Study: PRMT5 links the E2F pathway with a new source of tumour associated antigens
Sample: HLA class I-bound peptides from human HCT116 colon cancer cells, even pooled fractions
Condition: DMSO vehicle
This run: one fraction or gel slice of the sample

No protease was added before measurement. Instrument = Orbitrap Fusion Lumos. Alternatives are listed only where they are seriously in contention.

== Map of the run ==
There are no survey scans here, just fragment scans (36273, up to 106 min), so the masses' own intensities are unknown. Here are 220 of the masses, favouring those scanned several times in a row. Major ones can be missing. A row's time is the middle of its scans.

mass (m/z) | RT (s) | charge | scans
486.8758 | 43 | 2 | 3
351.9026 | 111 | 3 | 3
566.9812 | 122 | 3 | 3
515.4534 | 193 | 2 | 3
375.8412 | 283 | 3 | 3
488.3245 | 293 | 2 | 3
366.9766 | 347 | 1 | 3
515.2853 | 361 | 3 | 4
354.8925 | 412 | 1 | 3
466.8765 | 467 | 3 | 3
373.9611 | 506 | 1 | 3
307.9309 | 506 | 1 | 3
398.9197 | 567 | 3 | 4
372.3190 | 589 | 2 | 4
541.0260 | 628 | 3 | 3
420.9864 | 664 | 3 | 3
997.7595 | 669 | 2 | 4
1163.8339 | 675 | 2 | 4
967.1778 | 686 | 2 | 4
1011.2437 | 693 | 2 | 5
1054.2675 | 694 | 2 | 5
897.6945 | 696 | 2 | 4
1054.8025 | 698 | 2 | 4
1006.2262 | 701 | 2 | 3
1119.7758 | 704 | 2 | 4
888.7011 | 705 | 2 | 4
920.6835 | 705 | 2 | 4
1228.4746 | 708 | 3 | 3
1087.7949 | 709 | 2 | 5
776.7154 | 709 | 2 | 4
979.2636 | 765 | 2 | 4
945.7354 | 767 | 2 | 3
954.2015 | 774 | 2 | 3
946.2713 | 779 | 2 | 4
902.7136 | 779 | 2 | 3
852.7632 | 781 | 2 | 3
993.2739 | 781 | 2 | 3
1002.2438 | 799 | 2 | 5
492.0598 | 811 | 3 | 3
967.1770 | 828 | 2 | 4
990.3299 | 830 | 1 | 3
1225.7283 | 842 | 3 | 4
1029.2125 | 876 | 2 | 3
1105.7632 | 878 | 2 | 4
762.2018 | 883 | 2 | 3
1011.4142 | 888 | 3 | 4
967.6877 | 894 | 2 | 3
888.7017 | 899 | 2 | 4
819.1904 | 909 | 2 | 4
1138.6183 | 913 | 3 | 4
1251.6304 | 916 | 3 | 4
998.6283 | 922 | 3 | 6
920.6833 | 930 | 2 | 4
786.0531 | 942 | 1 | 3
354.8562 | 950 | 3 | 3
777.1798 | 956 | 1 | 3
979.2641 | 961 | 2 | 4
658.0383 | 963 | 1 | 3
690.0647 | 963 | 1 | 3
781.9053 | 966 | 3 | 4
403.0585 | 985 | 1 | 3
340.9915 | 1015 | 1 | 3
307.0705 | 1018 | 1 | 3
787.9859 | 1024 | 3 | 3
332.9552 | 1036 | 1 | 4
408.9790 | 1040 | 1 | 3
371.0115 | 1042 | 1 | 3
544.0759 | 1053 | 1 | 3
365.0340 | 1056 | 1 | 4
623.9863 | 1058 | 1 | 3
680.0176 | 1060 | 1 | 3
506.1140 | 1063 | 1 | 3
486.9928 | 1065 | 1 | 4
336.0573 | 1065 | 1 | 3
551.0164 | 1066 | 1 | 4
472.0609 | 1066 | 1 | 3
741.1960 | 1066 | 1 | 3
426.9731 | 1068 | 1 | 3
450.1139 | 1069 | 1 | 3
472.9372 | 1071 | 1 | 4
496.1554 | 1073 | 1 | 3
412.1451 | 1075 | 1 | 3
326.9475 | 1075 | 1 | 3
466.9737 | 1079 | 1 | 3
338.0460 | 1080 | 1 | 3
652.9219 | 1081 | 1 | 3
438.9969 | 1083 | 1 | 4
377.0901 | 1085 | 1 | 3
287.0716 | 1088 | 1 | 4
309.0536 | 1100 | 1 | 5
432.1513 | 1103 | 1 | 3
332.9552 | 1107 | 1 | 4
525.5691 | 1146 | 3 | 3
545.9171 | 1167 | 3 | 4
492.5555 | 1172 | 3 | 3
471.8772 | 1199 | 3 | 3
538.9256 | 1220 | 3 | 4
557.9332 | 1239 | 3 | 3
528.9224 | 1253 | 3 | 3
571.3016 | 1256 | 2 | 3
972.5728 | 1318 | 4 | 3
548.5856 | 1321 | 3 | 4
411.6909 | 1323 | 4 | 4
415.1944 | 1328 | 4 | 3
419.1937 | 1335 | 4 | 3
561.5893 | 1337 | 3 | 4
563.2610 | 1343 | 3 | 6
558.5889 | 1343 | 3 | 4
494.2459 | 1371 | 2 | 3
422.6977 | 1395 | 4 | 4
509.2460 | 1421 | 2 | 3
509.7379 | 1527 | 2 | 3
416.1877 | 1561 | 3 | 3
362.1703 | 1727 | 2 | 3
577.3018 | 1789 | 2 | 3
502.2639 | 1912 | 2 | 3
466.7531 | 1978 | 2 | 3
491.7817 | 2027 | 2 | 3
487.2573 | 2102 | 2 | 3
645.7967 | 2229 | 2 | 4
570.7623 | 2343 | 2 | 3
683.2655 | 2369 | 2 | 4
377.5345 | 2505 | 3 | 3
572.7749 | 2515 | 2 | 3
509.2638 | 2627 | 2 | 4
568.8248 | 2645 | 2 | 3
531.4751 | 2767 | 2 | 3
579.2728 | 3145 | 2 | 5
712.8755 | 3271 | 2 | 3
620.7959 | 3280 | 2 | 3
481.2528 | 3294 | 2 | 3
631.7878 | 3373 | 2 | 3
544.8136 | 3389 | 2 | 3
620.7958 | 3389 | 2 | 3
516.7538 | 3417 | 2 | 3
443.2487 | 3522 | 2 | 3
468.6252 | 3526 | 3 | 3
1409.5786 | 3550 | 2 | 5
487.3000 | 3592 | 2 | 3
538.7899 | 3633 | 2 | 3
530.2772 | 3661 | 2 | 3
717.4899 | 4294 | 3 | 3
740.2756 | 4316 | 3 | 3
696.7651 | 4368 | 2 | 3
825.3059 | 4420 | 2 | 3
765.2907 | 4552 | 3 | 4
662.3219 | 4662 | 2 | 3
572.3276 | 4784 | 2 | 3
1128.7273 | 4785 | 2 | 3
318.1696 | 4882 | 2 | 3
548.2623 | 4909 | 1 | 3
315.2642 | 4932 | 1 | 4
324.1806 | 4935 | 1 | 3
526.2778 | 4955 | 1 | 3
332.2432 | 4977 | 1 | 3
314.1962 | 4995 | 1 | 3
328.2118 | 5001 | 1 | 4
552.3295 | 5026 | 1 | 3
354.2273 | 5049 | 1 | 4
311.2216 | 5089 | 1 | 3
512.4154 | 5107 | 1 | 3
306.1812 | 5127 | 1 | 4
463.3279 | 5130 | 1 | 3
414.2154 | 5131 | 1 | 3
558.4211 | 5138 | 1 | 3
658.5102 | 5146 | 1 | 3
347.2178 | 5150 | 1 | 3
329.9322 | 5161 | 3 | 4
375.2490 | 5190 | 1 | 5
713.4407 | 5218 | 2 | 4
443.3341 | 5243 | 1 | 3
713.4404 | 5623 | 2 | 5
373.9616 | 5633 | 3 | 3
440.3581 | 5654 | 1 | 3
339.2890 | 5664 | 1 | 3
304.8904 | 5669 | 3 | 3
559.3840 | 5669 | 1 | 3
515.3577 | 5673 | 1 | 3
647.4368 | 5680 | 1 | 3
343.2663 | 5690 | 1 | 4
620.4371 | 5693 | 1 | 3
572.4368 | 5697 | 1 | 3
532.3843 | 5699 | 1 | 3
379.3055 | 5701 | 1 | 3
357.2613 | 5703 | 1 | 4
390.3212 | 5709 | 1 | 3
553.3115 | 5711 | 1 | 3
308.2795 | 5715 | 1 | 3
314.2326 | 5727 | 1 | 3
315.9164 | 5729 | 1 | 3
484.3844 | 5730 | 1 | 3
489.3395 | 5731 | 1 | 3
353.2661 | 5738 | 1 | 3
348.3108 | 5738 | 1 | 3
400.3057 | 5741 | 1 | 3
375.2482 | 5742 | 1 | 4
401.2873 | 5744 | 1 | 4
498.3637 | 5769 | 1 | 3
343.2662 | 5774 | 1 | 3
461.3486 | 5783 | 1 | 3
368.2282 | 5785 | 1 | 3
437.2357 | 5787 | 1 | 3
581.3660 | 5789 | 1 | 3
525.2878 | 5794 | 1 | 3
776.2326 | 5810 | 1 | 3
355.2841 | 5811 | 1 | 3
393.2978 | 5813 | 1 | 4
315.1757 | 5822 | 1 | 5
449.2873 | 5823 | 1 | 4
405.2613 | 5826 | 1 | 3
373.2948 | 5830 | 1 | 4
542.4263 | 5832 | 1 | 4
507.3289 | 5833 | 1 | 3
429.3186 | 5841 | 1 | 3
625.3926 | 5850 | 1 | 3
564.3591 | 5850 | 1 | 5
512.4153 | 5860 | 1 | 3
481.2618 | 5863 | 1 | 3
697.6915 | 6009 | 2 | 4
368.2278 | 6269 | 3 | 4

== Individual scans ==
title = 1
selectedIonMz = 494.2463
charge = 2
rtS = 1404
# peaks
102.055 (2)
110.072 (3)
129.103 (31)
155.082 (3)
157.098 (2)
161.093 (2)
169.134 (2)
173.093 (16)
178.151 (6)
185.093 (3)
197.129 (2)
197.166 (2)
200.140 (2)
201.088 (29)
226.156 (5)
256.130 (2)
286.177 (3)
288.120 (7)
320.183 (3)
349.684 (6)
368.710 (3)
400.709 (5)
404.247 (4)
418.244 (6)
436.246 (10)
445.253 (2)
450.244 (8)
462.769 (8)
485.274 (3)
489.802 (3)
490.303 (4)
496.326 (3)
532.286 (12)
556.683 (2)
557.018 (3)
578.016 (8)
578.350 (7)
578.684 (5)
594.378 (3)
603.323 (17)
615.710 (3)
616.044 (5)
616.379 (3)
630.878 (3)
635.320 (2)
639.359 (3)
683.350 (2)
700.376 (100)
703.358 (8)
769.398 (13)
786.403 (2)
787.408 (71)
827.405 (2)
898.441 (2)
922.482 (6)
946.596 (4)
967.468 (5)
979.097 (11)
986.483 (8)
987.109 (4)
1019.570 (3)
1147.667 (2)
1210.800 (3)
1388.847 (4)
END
Identified fragments:
- y2, 161.093
- y4, 445.253
- y5, 532.286
- y6, 603.323
- y7, 700.376
- y8, 787.408
- b2, 201.088
- b3, 288.120
- b8, 827.405
- b9, 898.441
- y7-NH3, 683.350
- y8-H2O, 769.398
- a2, 173.093
- int. SP-CO, 157.098
- int. SP, 185.093
- int. SPA, 256.130
- immonium E, 102.055
Leading candidate: AESPASRQAA
Certainty: 0.99
Close rivals: none in contention
Protein: Transcriptional repressor p66-alpha (GATAD2A, Q86YP4)

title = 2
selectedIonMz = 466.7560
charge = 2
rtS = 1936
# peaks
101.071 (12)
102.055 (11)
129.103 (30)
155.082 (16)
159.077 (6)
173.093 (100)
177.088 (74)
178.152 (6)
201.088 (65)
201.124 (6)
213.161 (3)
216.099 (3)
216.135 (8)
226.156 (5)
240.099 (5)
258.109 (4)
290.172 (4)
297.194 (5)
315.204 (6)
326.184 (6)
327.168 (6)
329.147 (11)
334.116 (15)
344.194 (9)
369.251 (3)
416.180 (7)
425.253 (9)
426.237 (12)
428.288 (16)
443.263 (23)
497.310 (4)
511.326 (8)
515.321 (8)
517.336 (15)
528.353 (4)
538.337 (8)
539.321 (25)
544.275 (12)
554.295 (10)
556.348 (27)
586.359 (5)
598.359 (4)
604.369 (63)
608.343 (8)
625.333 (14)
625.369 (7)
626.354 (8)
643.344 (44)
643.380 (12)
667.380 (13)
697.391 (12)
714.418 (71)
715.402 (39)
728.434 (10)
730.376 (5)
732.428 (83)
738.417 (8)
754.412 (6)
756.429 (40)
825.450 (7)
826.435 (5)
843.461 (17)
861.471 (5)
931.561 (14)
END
Identified fragments:
- y2, 177.088
- y3, 290.172
- y5, 517.336
- y6, 604.369
- y7, 732.428
- y8, 861.471
- b2, 201.088
- b3, 329.147
- b4, 416.180
- b5, 544.275
- b6, 643.344
- b7, 756.429
- b8, 843.461
- y2-H2O, 159.077
- y6-H2O, 586.359
- y7-H2O, 714.418
- y7-NH3, 715.402
- b6-H2O, 625.333
- b7-H2O, 738.417
- b8-H2O, 825.450
- b8-NH3, 826.435
- a2, 173.093
- a7, 728.434
- int. LS, 201.124
- int. VL, 213.161
- int. QS, 216.099
- int. SK, 216.135
- int. EQ-H2O, 240.099
- int. EQ, 258.109
- int. SKV-H2O, 297.194
- int. SKV, 315.204
- int. QSK-H2O, 326.184
- int. QSK, 344.194
- int. SKVL, 428.288
- int. QSKV, 443.263
- immonium Q, 101.071
- immonium E, 102.055
Leading candidate: AEQSKVLSA
Certainty: 0.99
Close rivals: none in contention
Protein: E3 ubiquitin-protein ligase TRIM47 (TRIM47, Q96LD4)

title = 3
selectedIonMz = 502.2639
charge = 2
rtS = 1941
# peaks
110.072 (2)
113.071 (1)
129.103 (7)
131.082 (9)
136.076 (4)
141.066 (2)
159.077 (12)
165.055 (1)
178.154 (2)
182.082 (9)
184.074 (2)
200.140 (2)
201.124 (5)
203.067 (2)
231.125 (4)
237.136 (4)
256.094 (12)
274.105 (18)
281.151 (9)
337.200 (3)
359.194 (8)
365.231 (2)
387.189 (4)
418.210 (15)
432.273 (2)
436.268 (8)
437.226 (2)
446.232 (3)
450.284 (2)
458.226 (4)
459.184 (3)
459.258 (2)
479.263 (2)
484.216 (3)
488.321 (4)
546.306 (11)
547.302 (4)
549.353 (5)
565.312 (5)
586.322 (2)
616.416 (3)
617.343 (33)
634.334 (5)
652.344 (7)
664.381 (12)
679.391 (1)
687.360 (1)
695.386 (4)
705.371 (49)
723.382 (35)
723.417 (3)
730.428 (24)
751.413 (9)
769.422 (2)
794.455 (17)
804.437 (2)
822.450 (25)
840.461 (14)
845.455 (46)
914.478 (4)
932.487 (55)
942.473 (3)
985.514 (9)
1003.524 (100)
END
Identified fragments:
- y1, 182.082
- y2, 281.151
- y3, 418.210
- y4, 546.306
- y5, 617.343
- y6, 730.428
- y7, 845.455
- y8, 932.487
- b2, 159.077
- b3, 274.105
- b4, 387.189
- b5, 458.226
- b6, 586.322
- b7, 723.382
- b8, 822.450
- y8-H2O, 914.478
- b2-H2O, 141.066
- b3-H2O, 256.094
- b7-H2O, 705.371
- b8-H2O, 804.437
- a2, 131.082
- a4, 359.194
- a7, 695.386
- a8, 794.455
- prec, 1003.524
- int. AK, 200.140
- int. SD, 203.067
- int. HV, 237.136
- int. AKH, 337.200
- int. KHV, 365.231
- int. AKHV, 436.268
- int. IAKH, 450.284
- immonium H, 110.072
- immonium Y, 136.076
Leading candidate: ASDIAKHVY
Certainty: 0.99
Close rivals: none in contention
Protein: Ubiquitin-like protein 3 (UBL3, O95164)

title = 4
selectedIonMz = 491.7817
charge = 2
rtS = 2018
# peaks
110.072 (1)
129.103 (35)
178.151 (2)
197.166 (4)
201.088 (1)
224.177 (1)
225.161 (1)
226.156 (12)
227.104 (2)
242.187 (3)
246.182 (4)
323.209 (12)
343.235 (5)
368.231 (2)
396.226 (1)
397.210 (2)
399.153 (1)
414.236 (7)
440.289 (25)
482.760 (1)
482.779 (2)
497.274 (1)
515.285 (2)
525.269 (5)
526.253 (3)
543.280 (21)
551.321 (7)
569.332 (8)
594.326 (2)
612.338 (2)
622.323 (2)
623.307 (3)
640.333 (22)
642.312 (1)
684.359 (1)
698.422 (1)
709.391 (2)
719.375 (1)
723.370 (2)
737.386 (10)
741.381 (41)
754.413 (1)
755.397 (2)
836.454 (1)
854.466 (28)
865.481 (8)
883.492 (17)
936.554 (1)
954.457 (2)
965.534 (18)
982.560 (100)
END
Identified fragments:
- y2, 246.182
- y3, 343.235
- y4, 440.289
- y5, 569.332
- y6, 684.359
- y7, 741.381
- y8, 854.466
- b2, 242.187
- b4, 414.236
- b5, 543.280
- b6, 640.333
- b7, 737.386
- b8, 865.481
- y5-H2O, 551.321
- y7-H2O, 723.370
- y8-H2O, 836.454
- b2-H2O, 224.177
- b2-NH3, 225.161
- b4-H2O, 396.226
- b4-NH3, 397.210
- b5-H2O, 525.269
- b5-NH3, 526.253
- b6-H2O, 622.323
- b6-NH3, 623.307
- b7-H2O, 719.375
- a5, 515.285
- a6, 612.338
- a7, 709.391
- prec-H2O(2+), 482.779
- prec, 982.560
- int. PK, 226.156
- int. EP, 227.104
- int. PPK, 323.209
- int. GDEP, 399.153
Leading candidate: KIGDEPPKV
Certainty: 0.99
Close rivals: none in contention
Protein: Myeloid leukemia factor 1 (MLF1, P58340)

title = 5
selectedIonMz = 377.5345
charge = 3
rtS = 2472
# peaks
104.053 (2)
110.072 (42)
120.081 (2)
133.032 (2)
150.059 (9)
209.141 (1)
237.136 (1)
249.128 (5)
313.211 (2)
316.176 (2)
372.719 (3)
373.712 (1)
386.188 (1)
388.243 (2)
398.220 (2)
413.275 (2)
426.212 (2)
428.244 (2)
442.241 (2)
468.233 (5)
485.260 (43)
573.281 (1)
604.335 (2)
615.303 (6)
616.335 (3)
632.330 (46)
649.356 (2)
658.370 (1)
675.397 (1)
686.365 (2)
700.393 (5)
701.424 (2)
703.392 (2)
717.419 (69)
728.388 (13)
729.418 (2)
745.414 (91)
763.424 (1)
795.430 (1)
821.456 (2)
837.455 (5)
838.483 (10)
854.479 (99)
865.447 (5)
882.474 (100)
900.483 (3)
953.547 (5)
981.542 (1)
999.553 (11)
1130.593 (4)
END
Identified fragments:
- y1, 150.059
- y2, 249.128
- y3, 386.188
- b2, 313.211
- b4, 485.260
- b5, 632.330
- b6, 745.414
- b7, 882.474
- b8, 981.542
- b4-NH3, 468.233
- b5-NH3, 615.303
- b6-NH3, 728.388
- b7-NH3, 865.447
- a5, 604.335
- a6, 717.419
- a7, 854.479
- a8, 953.547
- prec, 1130.593
- int. HV-CO, 209.141
- int. HV, 237.136
- int. FIH, 398.220
- immonium M, 104.053
- immonium H, 110.072
- immonium F, 120.081
Leading candidate: RRGDFIHVM
Certainty: 0.99
Close rivals: none in contention
Protein: Growth factor receptor-bound protein 2 (GRB2, P62993)

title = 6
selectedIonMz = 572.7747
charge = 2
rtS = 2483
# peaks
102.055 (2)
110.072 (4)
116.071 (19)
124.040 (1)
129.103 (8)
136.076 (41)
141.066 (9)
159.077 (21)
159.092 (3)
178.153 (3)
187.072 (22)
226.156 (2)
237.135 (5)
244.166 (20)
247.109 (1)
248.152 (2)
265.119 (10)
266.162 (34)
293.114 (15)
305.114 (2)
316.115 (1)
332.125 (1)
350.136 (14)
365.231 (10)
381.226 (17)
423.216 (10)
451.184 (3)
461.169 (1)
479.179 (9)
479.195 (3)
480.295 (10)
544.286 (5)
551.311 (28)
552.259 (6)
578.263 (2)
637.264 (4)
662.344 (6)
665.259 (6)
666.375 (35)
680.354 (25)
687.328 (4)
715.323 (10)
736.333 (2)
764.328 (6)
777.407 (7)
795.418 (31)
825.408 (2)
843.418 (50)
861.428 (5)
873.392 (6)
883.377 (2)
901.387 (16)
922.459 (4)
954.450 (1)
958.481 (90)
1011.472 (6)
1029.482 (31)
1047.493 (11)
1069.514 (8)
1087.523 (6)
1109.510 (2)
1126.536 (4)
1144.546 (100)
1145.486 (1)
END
Identified fragments:
- y1, 116.071
- y2, 244.166
- y3, 381.226
- y4, 480.295
- y5, 666.375
- y6, 795.418
- y7, 958.481
- y8, 1087.523
- b2, 187.072
- b3, 350.136
- b4, 479.179
- b5, 665.259
- b6, 764.328
- b7, 901.387
- b8, 1029.482
- y2-H2O, 226.156
- y6-H2O, 777.407
- y8-H2O, 1069.514
- b3-H2O, 332.125
- b4-H2O, 461.169
- b7-H2O, 883.377
- b8-H2O, 1011.472
- a2, 159.077
- a4, 451.184
- a5, 637.264
- a6, 736.333
- a7, 873.392
- prec, 1144.546
- int. VH, 237.135
- int. EY-CO, 265.119
- int. HK, 266.162
- int. EY, 293.114
- int. VHK, 365.231
- int. WVH, 423.216
- int. YEW, 479.195
- int. WVHK, 551.311
- int. EWVH, 552.259
- int. YEWV, 578.263
- immonium E, 102.055
- immonium H, 110.072
- immonium Y, 136.076
- immonium W, 159.092
Leading candidate: GEYEWVHKP
Certainty: 0.99
Close rivals: none in contention
Protein: Ribosome production factor 1 (RPF1, Q9H9Y2)

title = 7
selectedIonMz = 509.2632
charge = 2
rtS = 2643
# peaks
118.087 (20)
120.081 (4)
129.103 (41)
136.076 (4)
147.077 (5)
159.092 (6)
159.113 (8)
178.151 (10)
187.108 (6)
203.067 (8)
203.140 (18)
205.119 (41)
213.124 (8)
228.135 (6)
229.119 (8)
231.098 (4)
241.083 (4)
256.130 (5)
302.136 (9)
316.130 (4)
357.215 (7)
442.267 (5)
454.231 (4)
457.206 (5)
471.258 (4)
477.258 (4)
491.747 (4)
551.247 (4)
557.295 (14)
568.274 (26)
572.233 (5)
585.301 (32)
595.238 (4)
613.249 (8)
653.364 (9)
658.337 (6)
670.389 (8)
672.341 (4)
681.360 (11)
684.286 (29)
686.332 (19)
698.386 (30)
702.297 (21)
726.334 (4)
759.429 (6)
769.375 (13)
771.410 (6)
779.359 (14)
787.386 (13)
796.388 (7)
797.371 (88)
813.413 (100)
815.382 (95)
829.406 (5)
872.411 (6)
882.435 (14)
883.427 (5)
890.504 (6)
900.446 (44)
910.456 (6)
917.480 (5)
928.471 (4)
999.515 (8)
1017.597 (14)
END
Identified fragments:
- y1, 118.087
- y2, 205.119
- b3, 357.215
- b4, 471.258
- b5, 585.301
- b6, 698.386
- b7, 813.413
- b8, 900.446
- y2-H2O, 187.108
- y3-H2O, 302.136
- b4-NH3, 454.231
- b5-NH3, 568.274
- b6-NH3, 681.360
- b7-NH3, 796.388
- b8-H2O, 882.435
- b8-NH3, 883.427
- a6, 670.389
- int. LDNN, 457.206
Leading candidate: KLDNNLDSV
Certainty: 0.99
Close rivals: none in contention
Protein: WD repeat-containing protein 26 (WDR26, Q9H7D7)

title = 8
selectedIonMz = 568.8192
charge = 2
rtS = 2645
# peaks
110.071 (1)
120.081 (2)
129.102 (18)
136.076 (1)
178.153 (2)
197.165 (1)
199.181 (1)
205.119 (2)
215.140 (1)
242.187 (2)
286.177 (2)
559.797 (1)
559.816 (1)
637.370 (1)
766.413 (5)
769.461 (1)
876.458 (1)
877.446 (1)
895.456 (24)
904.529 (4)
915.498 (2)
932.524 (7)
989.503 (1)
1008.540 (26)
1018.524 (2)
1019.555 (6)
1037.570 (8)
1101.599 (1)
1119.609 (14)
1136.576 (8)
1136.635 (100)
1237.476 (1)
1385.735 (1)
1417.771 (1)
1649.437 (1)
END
Identified fragments:
- y2, 205.119
- y5, 637.370
- y6, 766.413
- y7, 895.456
- y8, 1008.540
- b2, 242.187
- b6, 769.461
- b7, 932.524
- b8, 1019.555
- y7-H2O, 877.446
- b7-NH3, 915.498
- a7, 904.529
- prec-H2O(2+), 559.816
- prec, 1136.635
- immonium Y, 136.076
Leading candidate: KLEERLYSV
Certainty: 0.99
Close rivals: none in contention
Protein: Zinc finger TRAF-type-containing protein 1 (ZFTRAF1, P0DTL6)

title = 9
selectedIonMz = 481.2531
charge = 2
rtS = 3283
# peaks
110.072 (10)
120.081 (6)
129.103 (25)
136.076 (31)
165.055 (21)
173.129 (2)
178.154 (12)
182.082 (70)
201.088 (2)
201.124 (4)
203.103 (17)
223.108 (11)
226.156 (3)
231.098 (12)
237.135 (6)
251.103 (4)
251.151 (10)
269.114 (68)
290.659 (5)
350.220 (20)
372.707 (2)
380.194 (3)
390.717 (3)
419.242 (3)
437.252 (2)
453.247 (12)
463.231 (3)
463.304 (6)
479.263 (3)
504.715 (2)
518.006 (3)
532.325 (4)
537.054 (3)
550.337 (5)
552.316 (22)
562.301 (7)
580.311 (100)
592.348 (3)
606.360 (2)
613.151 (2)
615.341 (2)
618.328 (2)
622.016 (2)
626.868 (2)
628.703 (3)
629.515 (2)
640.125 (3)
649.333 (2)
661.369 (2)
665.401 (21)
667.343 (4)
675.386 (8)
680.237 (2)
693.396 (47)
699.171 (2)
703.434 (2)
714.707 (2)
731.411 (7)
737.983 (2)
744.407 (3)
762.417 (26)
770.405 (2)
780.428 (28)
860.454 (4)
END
Identified fragments:
- y1, 182.082
- y2, 269.114
- y5, 618.328
- y6, 731.411
- y7, 860.454
- b2, 231.098
- b5, 580.311
- b5(2+), 290.659
- b6, 693.396
- b7, 780.428
- b7(2+), 390.717
- y2-H2O, 251.103
- b4-H2O, 463.231
- b5-H2O, 562.301
- b6-H2O, 675.386
- b7-H2O, 762.417
- a2, 203.103
- a5, 552.316
- a6, 665.401
- int. IS-CO, 173.129
- int. IS, 201.124
- int. HV, 237.135
- int. LH, 251.151
- int. LHV, 350.220
- int. ELH, 380.194
- int. HVIS, 437.252
- int. LHVI, 463.304
- int. ELHV, 479.263
- immonium H, 110.072
- immonium Y, 136.076
Leading candidate: TELHVISY
Certainty: 0.99
Close rivals: none in contention
Protein: E3 ubiquitin-protein ligase RNF213 (RNF213, Q63HN8)

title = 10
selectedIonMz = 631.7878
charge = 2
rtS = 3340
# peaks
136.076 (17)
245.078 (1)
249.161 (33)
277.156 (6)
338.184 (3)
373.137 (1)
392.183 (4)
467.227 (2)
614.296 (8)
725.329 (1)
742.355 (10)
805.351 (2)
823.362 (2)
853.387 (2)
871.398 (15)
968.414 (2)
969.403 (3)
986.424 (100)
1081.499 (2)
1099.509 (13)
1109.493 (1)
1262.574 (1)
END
Identified fragments:
- y2, 338.184
- y3, 467.227
- y4, 614.296
- y5, 742.355
- y6, 871.398
- y7, 986.424
- y8, 1099.509
- b2, 277.156
- b3, 392.183
- b8, 1081.499
- y5-NH3, 725.329
- y6-H2O, 853.387
- y7-H2O, 968.414
- y7-NH3, 969.403
- a2, 249.161
- prec, 1262.574
- int. DE, 245.078
- int. DEQ, 373.137
- immonium Y, 136.076
Leading candidate: YIDEQFERY
Certainty: 0.99
Close rivals: none in contention
Protein: Septin-2 (SEPTIN2, Q15019)

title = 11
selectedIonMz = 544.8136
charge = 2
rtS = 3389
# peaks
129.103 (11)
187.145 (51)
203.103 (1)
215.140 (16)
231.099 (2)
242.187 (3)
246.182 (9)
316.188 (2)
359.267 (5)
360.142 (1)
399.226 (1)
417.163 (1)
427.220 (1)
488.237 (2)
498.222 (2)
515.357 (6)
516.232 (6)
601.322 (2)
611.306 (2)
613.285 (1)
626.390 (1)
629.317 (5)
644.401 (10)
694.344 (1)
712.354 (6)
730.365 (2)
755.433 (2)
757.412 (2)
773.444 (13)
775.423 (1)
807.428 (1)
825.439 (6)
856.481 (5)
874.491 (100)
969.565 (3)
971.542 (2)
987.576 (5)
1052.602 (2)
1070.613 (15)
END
Identified fragments:
- y2, 246.182
- y3, 359.267
- y5, 515.357
- y6, 644.401
- y7, 773.444
- y8, 874.491
- y9, 987.576
- b2, 215.140
- b3, 316.188
- b7, 730.365
- b9, 971.542
- y6-H2O, 626.390
- y7-H2O, 755.433
- y8-H2O, 856.481
- y9-H2O, 969.565
- b4-H2O, 427.220
- b6-H2O, 613.285
- b7-H2O, 712.354
- b8-H2O, 825.439
- a2, 187.145
- int. TE-CO, 203.103
- int. TE, 231.099
- int. IK, 242.187
- int. TEE, 360.142
- int. EGVI, 399.226
- int. TEEG, 417.163
Leading candidate: TLTEEGVIKV
Certainty: 0.99
Close rivals: none in contention
Protein: GTP-binding protein 4 (GTPBP4, Q9BZE4)

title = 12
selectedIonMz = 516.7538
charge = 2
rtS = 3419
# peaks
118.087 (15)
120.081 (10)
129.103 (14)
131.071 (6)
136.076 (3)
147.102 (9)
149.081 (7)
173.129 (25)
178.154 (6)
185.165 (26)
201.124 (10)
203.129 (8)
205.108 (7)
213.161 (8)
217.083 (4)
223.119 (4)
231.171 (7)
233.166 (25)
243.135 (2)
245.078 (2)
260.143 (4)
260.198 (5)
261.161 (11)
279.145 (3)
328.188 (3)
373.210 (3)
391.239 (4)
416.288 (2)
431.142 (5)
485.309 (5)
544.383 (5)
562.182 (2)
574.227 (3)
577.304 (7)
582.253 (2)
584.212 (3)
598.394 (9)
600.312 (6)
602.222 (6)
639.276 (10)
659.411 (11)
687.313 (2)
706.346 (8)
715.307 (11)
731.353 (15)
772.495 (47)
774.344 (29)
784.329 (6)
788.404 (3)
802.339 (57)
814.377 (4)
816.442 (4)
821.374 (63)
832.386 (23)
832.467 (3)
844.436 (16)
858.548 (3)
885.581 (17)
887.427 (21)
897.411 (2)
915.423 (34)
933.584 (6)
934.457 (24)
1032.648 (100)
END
Identified fragments:
- y1, 118.087
- y2, 231.171
- y7, 832.386
- b2, 201.124
- b5, 582.253
- b6, 639.276
- b7, 802.339
- b8, 915.423
- y2-H2O, 213.161
- y7-H2O, 814.377
- b7-H2O, 784.329
- b8-H2O, 897.411
- a2, 173.129
- a7, 774.344
- a8, 887.427
- immonium Y, 136.076
Leading candidate: SLEDHGYLV
Certainty: 0.99
Close rivals: none in contention
Protein: Protein RRP5 homolog (PDCD11, Q14690)
Apparently also in the isolation window: FLLDKKIGV, charge 2, m/z 516.83; its peaks: b2 261.161, y4 416.288, y5 544.383, y6 659.411, y7 772.495, b7 858.548, y8 885.581

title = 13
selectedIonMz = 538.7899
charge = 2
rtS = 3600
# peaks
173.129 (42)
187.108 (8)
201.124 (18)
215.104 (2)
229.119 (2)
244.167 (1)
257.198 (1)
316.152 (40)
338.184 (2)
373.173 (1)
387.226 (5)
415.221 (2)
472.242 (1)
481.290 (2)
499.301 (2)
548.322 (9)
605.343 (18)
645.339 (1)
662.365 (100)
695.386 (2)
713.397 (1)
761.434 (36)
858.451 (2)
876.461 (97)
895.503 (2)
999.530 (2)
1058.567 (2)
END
Identified fragments:
- y2, 338.184
- y4, 548.322
- y5, 605.343
- y6, 662.365
- y7, 761.434
- y8, 876.461
- b2, 201.124
- b3, 316.152
- b4, 415.221
- b5, 472.242
- b9, 895.503
- y6-NH3, 645.339
- y8-H2O, 858.451
- a2, 173.129
- a4, 387.226
- int. DV-CO, 187.108
- int. DV, 215.104
- int. LD, 229.119
Leading candidate: SLDVGGPLRY
Certainty: 0.99
Close rivals: none in contention
Protein: Peroxisomal membrane protein 2 (PXMP2, Q9NR77)

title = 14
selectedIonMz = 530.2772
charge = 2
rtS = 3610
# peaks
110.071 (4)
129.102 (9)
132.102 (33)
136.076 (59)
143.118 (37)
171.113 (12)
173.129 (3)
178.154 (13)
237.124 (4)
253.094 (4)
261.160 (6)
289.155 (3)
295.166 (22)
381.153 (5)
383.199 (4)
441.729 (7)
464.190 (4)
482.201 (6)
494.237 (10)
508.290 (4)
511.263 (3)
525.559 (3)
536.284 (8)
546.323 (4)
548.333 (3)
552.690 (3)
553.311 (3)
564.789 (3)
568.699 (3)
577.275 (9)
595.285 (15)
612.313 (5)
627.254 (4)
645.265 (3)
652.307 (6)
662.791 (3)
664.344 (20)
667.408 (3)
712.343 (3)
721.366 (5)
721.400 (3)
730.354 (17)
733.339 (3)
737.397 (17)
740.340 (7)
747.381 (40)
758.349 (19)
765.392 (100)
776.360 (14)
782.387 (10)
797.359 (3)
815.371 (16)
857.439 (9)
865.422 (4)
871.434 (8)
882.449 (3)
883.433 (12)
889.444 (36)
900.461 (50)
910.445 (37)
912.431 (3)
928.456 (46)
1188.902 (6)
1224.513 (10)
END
Identified fragments:
- y1, 132.102
- y2, 295.166
- y6, 776.360
- y7, 889.444
- b2, 171.113
- b5, 536.284
- b6, 664.344
- b7, 765.392
- b7(2+), 383.199
- b8, 928.456
- y6-H2O, 758.349
- y7-H2O, 871.434
- b7-H2O, 747.381
- b8-H2O, 910.445
- a2, 143.118
- a5, 508.290
- a7, 737.397
- a8, 900.461
- int. DH, 253.094
- int. DHQ, 381.153
- int. DHQT, 482.201
- int. IDHQ, 494.237
- immonium H, 110.071
- immonium Y, 136.076
Leading candidate: GLIDHQTYL
Certainty: 0.99
Close rivals: none in contention
Protein: Plectin (PLEC, Q15149)

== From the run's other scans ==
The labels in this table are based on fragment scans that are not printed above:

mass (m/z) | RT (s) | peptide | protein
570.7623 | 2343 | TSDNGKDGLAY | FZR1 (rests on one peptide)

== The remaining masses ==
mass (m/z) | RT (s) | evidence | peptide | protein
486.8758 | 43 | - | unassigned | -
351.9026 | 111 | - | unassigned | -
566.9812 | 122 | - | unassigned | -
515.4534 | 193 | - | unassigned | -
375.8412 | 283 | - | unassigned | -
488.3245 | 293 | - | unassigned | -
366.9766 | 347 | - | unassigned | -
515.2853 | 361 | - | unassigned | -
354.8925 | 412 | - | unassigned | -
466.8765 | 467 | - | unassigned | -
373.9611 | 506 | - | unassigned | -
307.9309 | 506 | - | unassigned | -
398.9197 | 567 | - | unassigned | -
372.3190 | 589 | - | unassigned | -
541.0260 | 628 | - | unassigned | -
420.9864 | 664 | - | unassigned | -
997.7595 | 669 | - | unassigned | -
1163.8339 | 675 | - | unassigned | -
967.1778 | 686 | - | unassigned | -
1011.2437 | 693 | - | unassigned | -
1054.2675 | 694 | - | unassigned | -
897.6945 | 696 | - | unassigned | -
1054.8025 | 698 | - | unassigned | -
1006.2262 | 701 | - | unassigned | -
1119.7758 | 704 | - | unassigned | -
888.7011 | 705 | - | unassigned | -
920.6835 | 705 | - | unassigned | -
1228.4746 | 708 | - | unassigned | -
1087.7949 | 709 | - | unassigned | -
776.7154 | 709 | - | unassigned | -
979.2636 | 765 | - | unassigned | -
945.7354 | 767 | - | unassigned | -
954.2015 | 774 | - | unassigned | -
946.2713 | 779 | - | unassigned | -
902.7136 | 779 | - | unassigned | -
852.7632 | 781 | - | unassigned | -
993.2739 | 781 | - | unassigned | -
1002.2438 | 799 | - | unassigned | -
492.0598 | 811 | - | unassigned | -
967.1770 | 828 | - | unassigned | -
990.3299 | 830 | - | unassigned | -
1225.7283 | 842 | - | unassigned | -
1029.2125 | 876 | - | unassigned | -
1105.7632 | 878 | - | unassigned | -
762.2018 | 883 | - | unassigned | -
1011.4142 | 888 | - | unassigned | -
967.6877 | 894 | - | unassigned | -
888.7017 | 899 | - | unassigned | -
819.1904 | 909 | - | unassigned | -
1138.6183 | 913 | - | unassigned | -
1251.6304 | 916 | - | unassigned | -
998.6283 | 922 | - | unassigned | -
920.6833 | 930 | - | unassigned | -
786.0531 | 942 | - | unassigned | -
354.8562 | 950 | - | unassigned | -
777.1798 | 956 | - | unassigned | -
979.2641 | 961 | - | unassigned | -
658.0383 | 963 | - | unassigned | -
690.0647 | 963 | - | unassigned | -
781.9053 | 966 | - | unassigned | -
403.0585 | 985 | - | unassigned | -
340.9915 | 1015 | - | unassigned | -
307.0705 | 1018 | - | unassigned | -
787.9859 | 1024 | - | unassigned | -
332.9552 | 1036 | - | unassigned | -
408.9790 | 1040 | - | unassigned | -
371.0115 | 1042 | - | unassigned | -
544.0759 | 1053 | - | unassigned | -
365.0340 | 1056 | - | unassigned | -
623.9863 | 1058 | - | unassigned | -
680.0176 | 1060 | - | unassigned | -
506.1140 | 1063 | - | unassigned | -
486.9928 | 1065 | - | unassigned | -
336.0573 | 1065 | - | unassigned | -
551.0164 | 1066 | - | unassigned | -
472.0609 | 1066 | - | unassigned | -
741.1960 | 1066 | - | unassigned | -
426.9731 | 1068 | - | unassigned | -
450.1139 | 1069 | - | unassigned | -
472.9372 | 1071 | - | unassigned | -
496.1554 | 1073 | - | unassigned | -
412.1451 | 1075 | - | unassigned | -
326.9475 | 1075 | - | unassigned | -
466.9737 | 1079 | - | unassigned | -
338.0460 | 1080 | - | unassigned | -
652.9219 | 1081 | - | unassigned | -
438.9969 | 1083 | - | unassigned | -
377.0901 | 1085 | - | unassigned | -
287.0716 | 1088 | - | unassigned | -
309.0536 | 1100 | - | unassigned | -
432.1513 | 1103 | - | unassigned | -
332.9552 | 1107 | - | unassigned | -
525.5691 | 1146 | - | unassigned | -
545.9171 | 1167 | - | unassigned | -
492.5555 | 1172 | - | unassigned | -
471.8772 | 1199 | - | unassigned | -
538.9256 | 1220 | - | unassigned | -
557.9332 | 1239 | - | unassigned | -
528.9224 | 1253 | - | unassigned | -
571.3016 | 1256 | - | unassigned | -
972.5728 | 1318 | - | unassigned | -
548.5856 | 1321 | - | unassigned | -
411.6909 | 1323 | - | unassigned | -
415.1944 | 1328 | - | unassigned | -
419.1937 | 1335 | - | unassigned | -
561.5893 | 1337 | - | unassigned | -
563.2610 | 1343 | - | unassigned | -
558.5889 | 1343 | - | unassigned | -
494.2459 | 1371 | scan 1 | AESPASRQAA | GATAD2A
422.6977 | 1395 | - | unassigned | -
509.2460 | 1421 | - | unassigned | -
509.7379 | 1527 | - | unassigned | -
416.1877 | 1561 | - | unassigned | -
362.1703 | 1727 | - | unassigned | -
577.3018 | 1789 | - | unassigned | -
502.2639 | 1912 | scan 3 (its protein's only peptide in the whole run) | ASDIAKHVY | UBL3 (rests on one peptide)
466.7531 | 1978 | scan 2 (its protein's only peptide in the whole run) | AEQSKVLSA | TRIM47 (rests on one peptide)
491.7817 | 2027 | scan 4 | KIGDEPPKV | MLF1
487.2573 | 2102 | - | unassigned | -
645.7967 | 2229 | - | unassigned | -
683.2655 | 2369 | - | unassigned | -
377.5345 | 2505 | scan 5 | RRGDFIHVM | GRB2
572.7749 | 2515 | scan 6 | GEYEWVHKP | RPF1
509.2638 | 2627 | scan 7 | KLDNNLDSV | WDR26
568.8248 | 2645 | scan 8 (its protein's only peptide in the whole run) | KLEERLYSV | ZFTRAF1 (rests on one peptide)
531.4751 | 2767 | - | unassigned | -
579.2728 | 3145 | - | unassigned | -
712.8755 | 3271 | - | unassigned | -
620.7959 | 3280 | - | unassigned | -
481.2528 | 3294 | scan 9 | TELHVISY | RNF213
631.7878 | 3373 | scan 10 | YIDEQFERY | SEPTIN2
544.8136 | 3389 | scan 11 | TLTEEGVIKV | GTPBP4
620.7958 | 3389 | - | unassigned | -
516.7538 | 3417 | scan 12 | SLEDHGYLV | PDCD11
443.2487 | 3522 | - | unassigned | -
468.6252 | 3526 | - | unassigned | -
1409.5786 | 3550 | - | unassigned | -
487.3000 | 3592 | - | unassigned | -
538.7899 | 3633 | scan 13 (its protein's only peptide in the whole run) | SLDVGGPLRY | PXMP2 (rests on one peptide)
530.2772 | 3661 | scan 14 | GLIDHQTYL | PLEC
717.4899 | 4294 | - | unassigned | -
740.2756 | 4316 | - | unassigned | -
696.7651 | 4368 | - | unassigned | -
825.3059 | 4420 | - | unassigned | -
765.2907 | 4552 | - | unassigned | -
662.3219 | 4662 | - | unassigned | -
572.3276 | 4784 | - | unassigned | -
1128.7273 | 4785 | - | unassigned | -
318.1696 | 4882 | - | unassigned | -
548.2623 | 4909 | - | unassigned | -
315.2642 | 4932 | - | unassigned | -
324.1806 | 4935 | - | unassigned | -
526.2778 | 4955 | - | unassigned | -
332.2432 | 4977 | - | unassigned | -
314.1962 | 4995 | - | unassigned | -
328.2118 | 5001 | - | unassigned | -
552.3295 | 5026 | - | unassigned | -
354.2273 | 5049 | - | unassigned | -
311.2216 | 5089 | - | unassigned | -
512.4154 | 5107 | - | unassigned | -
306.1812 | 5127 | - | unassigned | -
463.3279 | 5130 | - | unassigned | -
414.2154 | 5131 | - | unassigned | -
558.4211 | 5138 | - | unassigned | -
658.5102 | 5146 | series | likely a PEG-type polymer or detergent, in a series 44.026 Da apart in neutral mass | -
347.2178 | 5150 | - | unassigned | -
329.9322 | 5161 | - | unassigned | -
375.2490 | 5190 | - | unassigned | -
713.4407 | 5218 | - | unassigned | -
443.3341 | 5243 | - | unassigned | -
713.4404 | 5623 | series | likely a PEG-type polymer or detergent, in a series 44.026 Da apart in neutral mass | -
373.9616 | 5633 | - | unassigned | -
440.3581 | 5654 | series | likely a PEG-type polymer or detergent, in a series 44.026 Da apart in neutral mass | -
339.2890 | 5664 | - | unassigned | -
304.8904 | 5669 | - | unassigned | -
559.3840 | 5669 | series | likely a PEG-type polymer or detergent, in a series 44.026 Da apart in neutral mass | -
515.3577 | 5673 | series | likely a PEG-type polymer or detergent, in a series 44.026 Da apart in neutral mass | -
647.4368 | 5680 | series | likely a PEG-type polymer or detergent, in a series 44.026 Da apart in neutral mass | -
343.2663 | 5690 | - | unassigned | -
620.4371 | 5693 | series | likely a PEG-type polymer or detergent, in a series 44.026 Da apart in neutral mass | -
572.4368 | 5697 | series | likely a PEG-type polymer or detergent, in a series 44.026 Da apart in neutral mass | -
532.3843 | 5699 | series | likely a PEG-type polymer or detergent, in a series 44.026 Da apart in neutral mass | -
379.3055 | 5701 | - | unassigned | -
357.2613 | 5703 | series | likely a PEG-type polymer or detergent, in a series 44.026 Da apart in neutral mass | -
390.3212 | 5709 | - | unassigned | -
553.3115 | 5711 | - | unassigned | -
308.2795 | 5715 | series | likely a PEG-type polymer or detergent, in a series 44.026 Da apart in neutral mass | -
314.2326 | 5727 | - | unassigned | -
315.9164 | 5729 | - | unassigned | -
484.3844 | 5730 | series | likely a PEG-type polymer or detergent, in a series 44.026 Da apart in neutral mass | -
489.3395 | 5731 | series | likely a PEG-type polymer or detergent, in a series 44.026 Da apart in neutral mass | -
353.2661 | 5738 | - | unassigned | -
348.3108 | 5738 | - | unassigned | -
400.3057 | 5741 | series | likely a PEG-type polymer or detergent, in a series 44.026 Da apart in neutral mass | -
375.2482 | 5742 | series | likely a PEG-type polymer or detergent, in a series 44.026 Da apart in neutral mass | -
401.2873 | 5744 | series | likely a PEG-type polymer or detergent, in a series 44.026 Da apart in neutral mass | -
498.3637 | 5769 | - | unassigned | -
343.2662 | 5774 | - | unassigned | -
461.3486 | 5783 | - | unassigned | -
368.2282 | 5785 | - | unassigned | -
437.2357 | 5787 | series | likely a PEG-type polymer or detergent, in a series 44.026 Da apart in neutral mass | -
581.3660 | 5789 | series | likely a PEG-type polymer or detergent, in a series 44.026 Da apart in neutral mass | -
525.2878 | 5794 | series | likely a PEG-type polymer or detergent, in a series 44.026 Da apart in neutral mass | -
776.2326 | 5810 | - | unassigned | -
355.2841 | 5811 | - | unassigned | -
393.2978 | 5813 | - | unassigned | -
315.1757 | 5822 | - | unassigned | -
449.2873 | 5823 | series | likely a PEG-type polymer or detergent, in a series 44.026 Da apart in neutral mass | -
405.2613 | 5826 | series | likely a PEG-type polymer or detergent, in a series 44.026 Da apart in neutral mass | -
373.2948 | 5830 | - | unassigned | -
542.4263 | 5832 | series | likely a PEG-type polymer or detergent, in a series 44.026 Da apart in neutral mass | -
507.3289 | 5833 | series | likely a PEG-type polymer or detergent, in a series 44.026 Da apart in neutral mass | -
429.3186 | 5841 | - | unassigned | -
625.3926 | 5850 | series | likely a PEG-type polymer or detergent, in a series 44.026 Da apart in neutral mass | -
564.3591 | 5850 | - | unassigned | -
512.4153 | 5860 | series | likely a PEG-type polymer or detergent, in a series 44.026 Da apart in neutral mass | -
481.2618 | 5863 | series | likely a PEG-type polymer or detergent, in a series 44.026 Da apart in neutral mass | -
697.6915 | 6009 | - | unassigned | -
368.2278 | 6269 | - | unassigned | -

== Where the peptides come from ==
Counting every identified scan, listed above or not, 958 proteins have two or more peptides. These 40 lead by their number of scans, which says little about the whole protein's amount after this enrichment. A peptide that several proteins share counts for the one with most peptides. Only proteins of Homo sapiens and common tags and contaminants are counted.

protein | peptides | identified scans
Keratin, type II cytoskeletal 8 (KRT8, P05787) | 20 | 29
Plectin (PLEC, Q15149) | 20 | 21
Ubiquitin-ribosomal protein eL40 fusion protein (UBA52, P62987) | 12 | 20
Keratin, type I cytoskeletal 19 (KRT19, P08727) | 15 | 19
E3 ubiquitin/ISG15 ligase TRIM25 (TRIM25, Q14258) | 4 | 18
Prelamin-A/C (LMNA, P02545) | 11 | 17
A-kinase anchor protein 12 (AKAP12, Q02952) | 14 | 16
Cytoplasmic dynein 1 heavy chain 1 (DYNC1H1, Q14204) | 13 | 16
Fatty acid synthase (FASN, P49327) | 11 | 16
Heat shock protein HSP 90-beta (HSP90AB1, P08238) (or a close relative) | 6 | 16
Protocadherin Fat 1 (FAT1, Q14517) | 12 | 15
Proliferating cell nuclear antigen (PCNA, P12004) | 5 | 15
Coatomer subunit gamma-1 (COPG1, Q9Y678) | 10 | 14
Junction plakoglobin (JUP, P14923) | 9 | 14
Eukaryotic translation initiation factor 3 subunit A (EIF3A, Q14152) | 7 | 14
Cyclin-dependent kinases regulatory subunit 2 (CKS2, P33552) | 2 | 13
DNA damage-binding protein 1 (DDB1, Q16531) | 8 | 12
Tubulin alpha-1C chain (TUBA1C, Q9BQE3) (or a close relative) | 7 | 12
Clathrin heavy chain 1 (CLTC, Q00610) | 10 | 11
Keratin, type I cytoskeletal 18 (KRT18, P05783) | 9 | 11
Nucleoprotein TPR (TPR, P12270) | 8 | 11
Elongation factor 2 (EEF2, P13639) | 7 | 11
Stathmin (STMN1, P16949) | 5 | 11
DNA-dependent protein kinase catalytic subunit (PRKDC, P78527) | 9 | 10
Elongation factor 1-alpha 1 (EEF1A1, P68104) (or a close relative) | 6 | 10
Ribosome-binding protein 1 (RRBP1, Q9P2E9) | 6 | 10
Sister chromatid cohesion protein PDS5 homolog A (PDS5A, Q29RF7) | 5 | 10
Spectrin beta chain, non-erythrocytic 1 (SPTBN1, Q01082) | 6 | 9
RNA-binding protein 7 (RBM7, Q9Y580) | 5 | 9
Small ribosomal subunit protein eS4, X isoform (RPS4X, P62701) | 5 | 9
Transcription factor SOX-9 (SOX9, P48436) | 4 | 9
Integrator complex subunit 11 (INTS11, Q5TA45) | 4 | 9
Bifunctional glutamate/proline--tRNA ligase (EPRS1, P07814) | 4 | 9
DNA topoisomerase 1 (TOP1, P11387) | 7 | 8
Transformation/transcription domain-associated protein (TRRAP, Q9Y4A5) | 7 | 8
DNA (cytosine-5)-methyltransferase 1 (DNMT1, P26358) | 6 | 8
Heterogeneous nuclear ribonucleoprotein U (HNRNPU, Q00839) | 6 | 8
Actin, cytoplasmic 1 (ACTB, P60709) | 6 | 8
Ras GTPase-activating-like protein IQGAP1 (IQGAP1, P46940) | 6 | 8
Talin-1 (TLN1, Q9Y490) | 6 | 8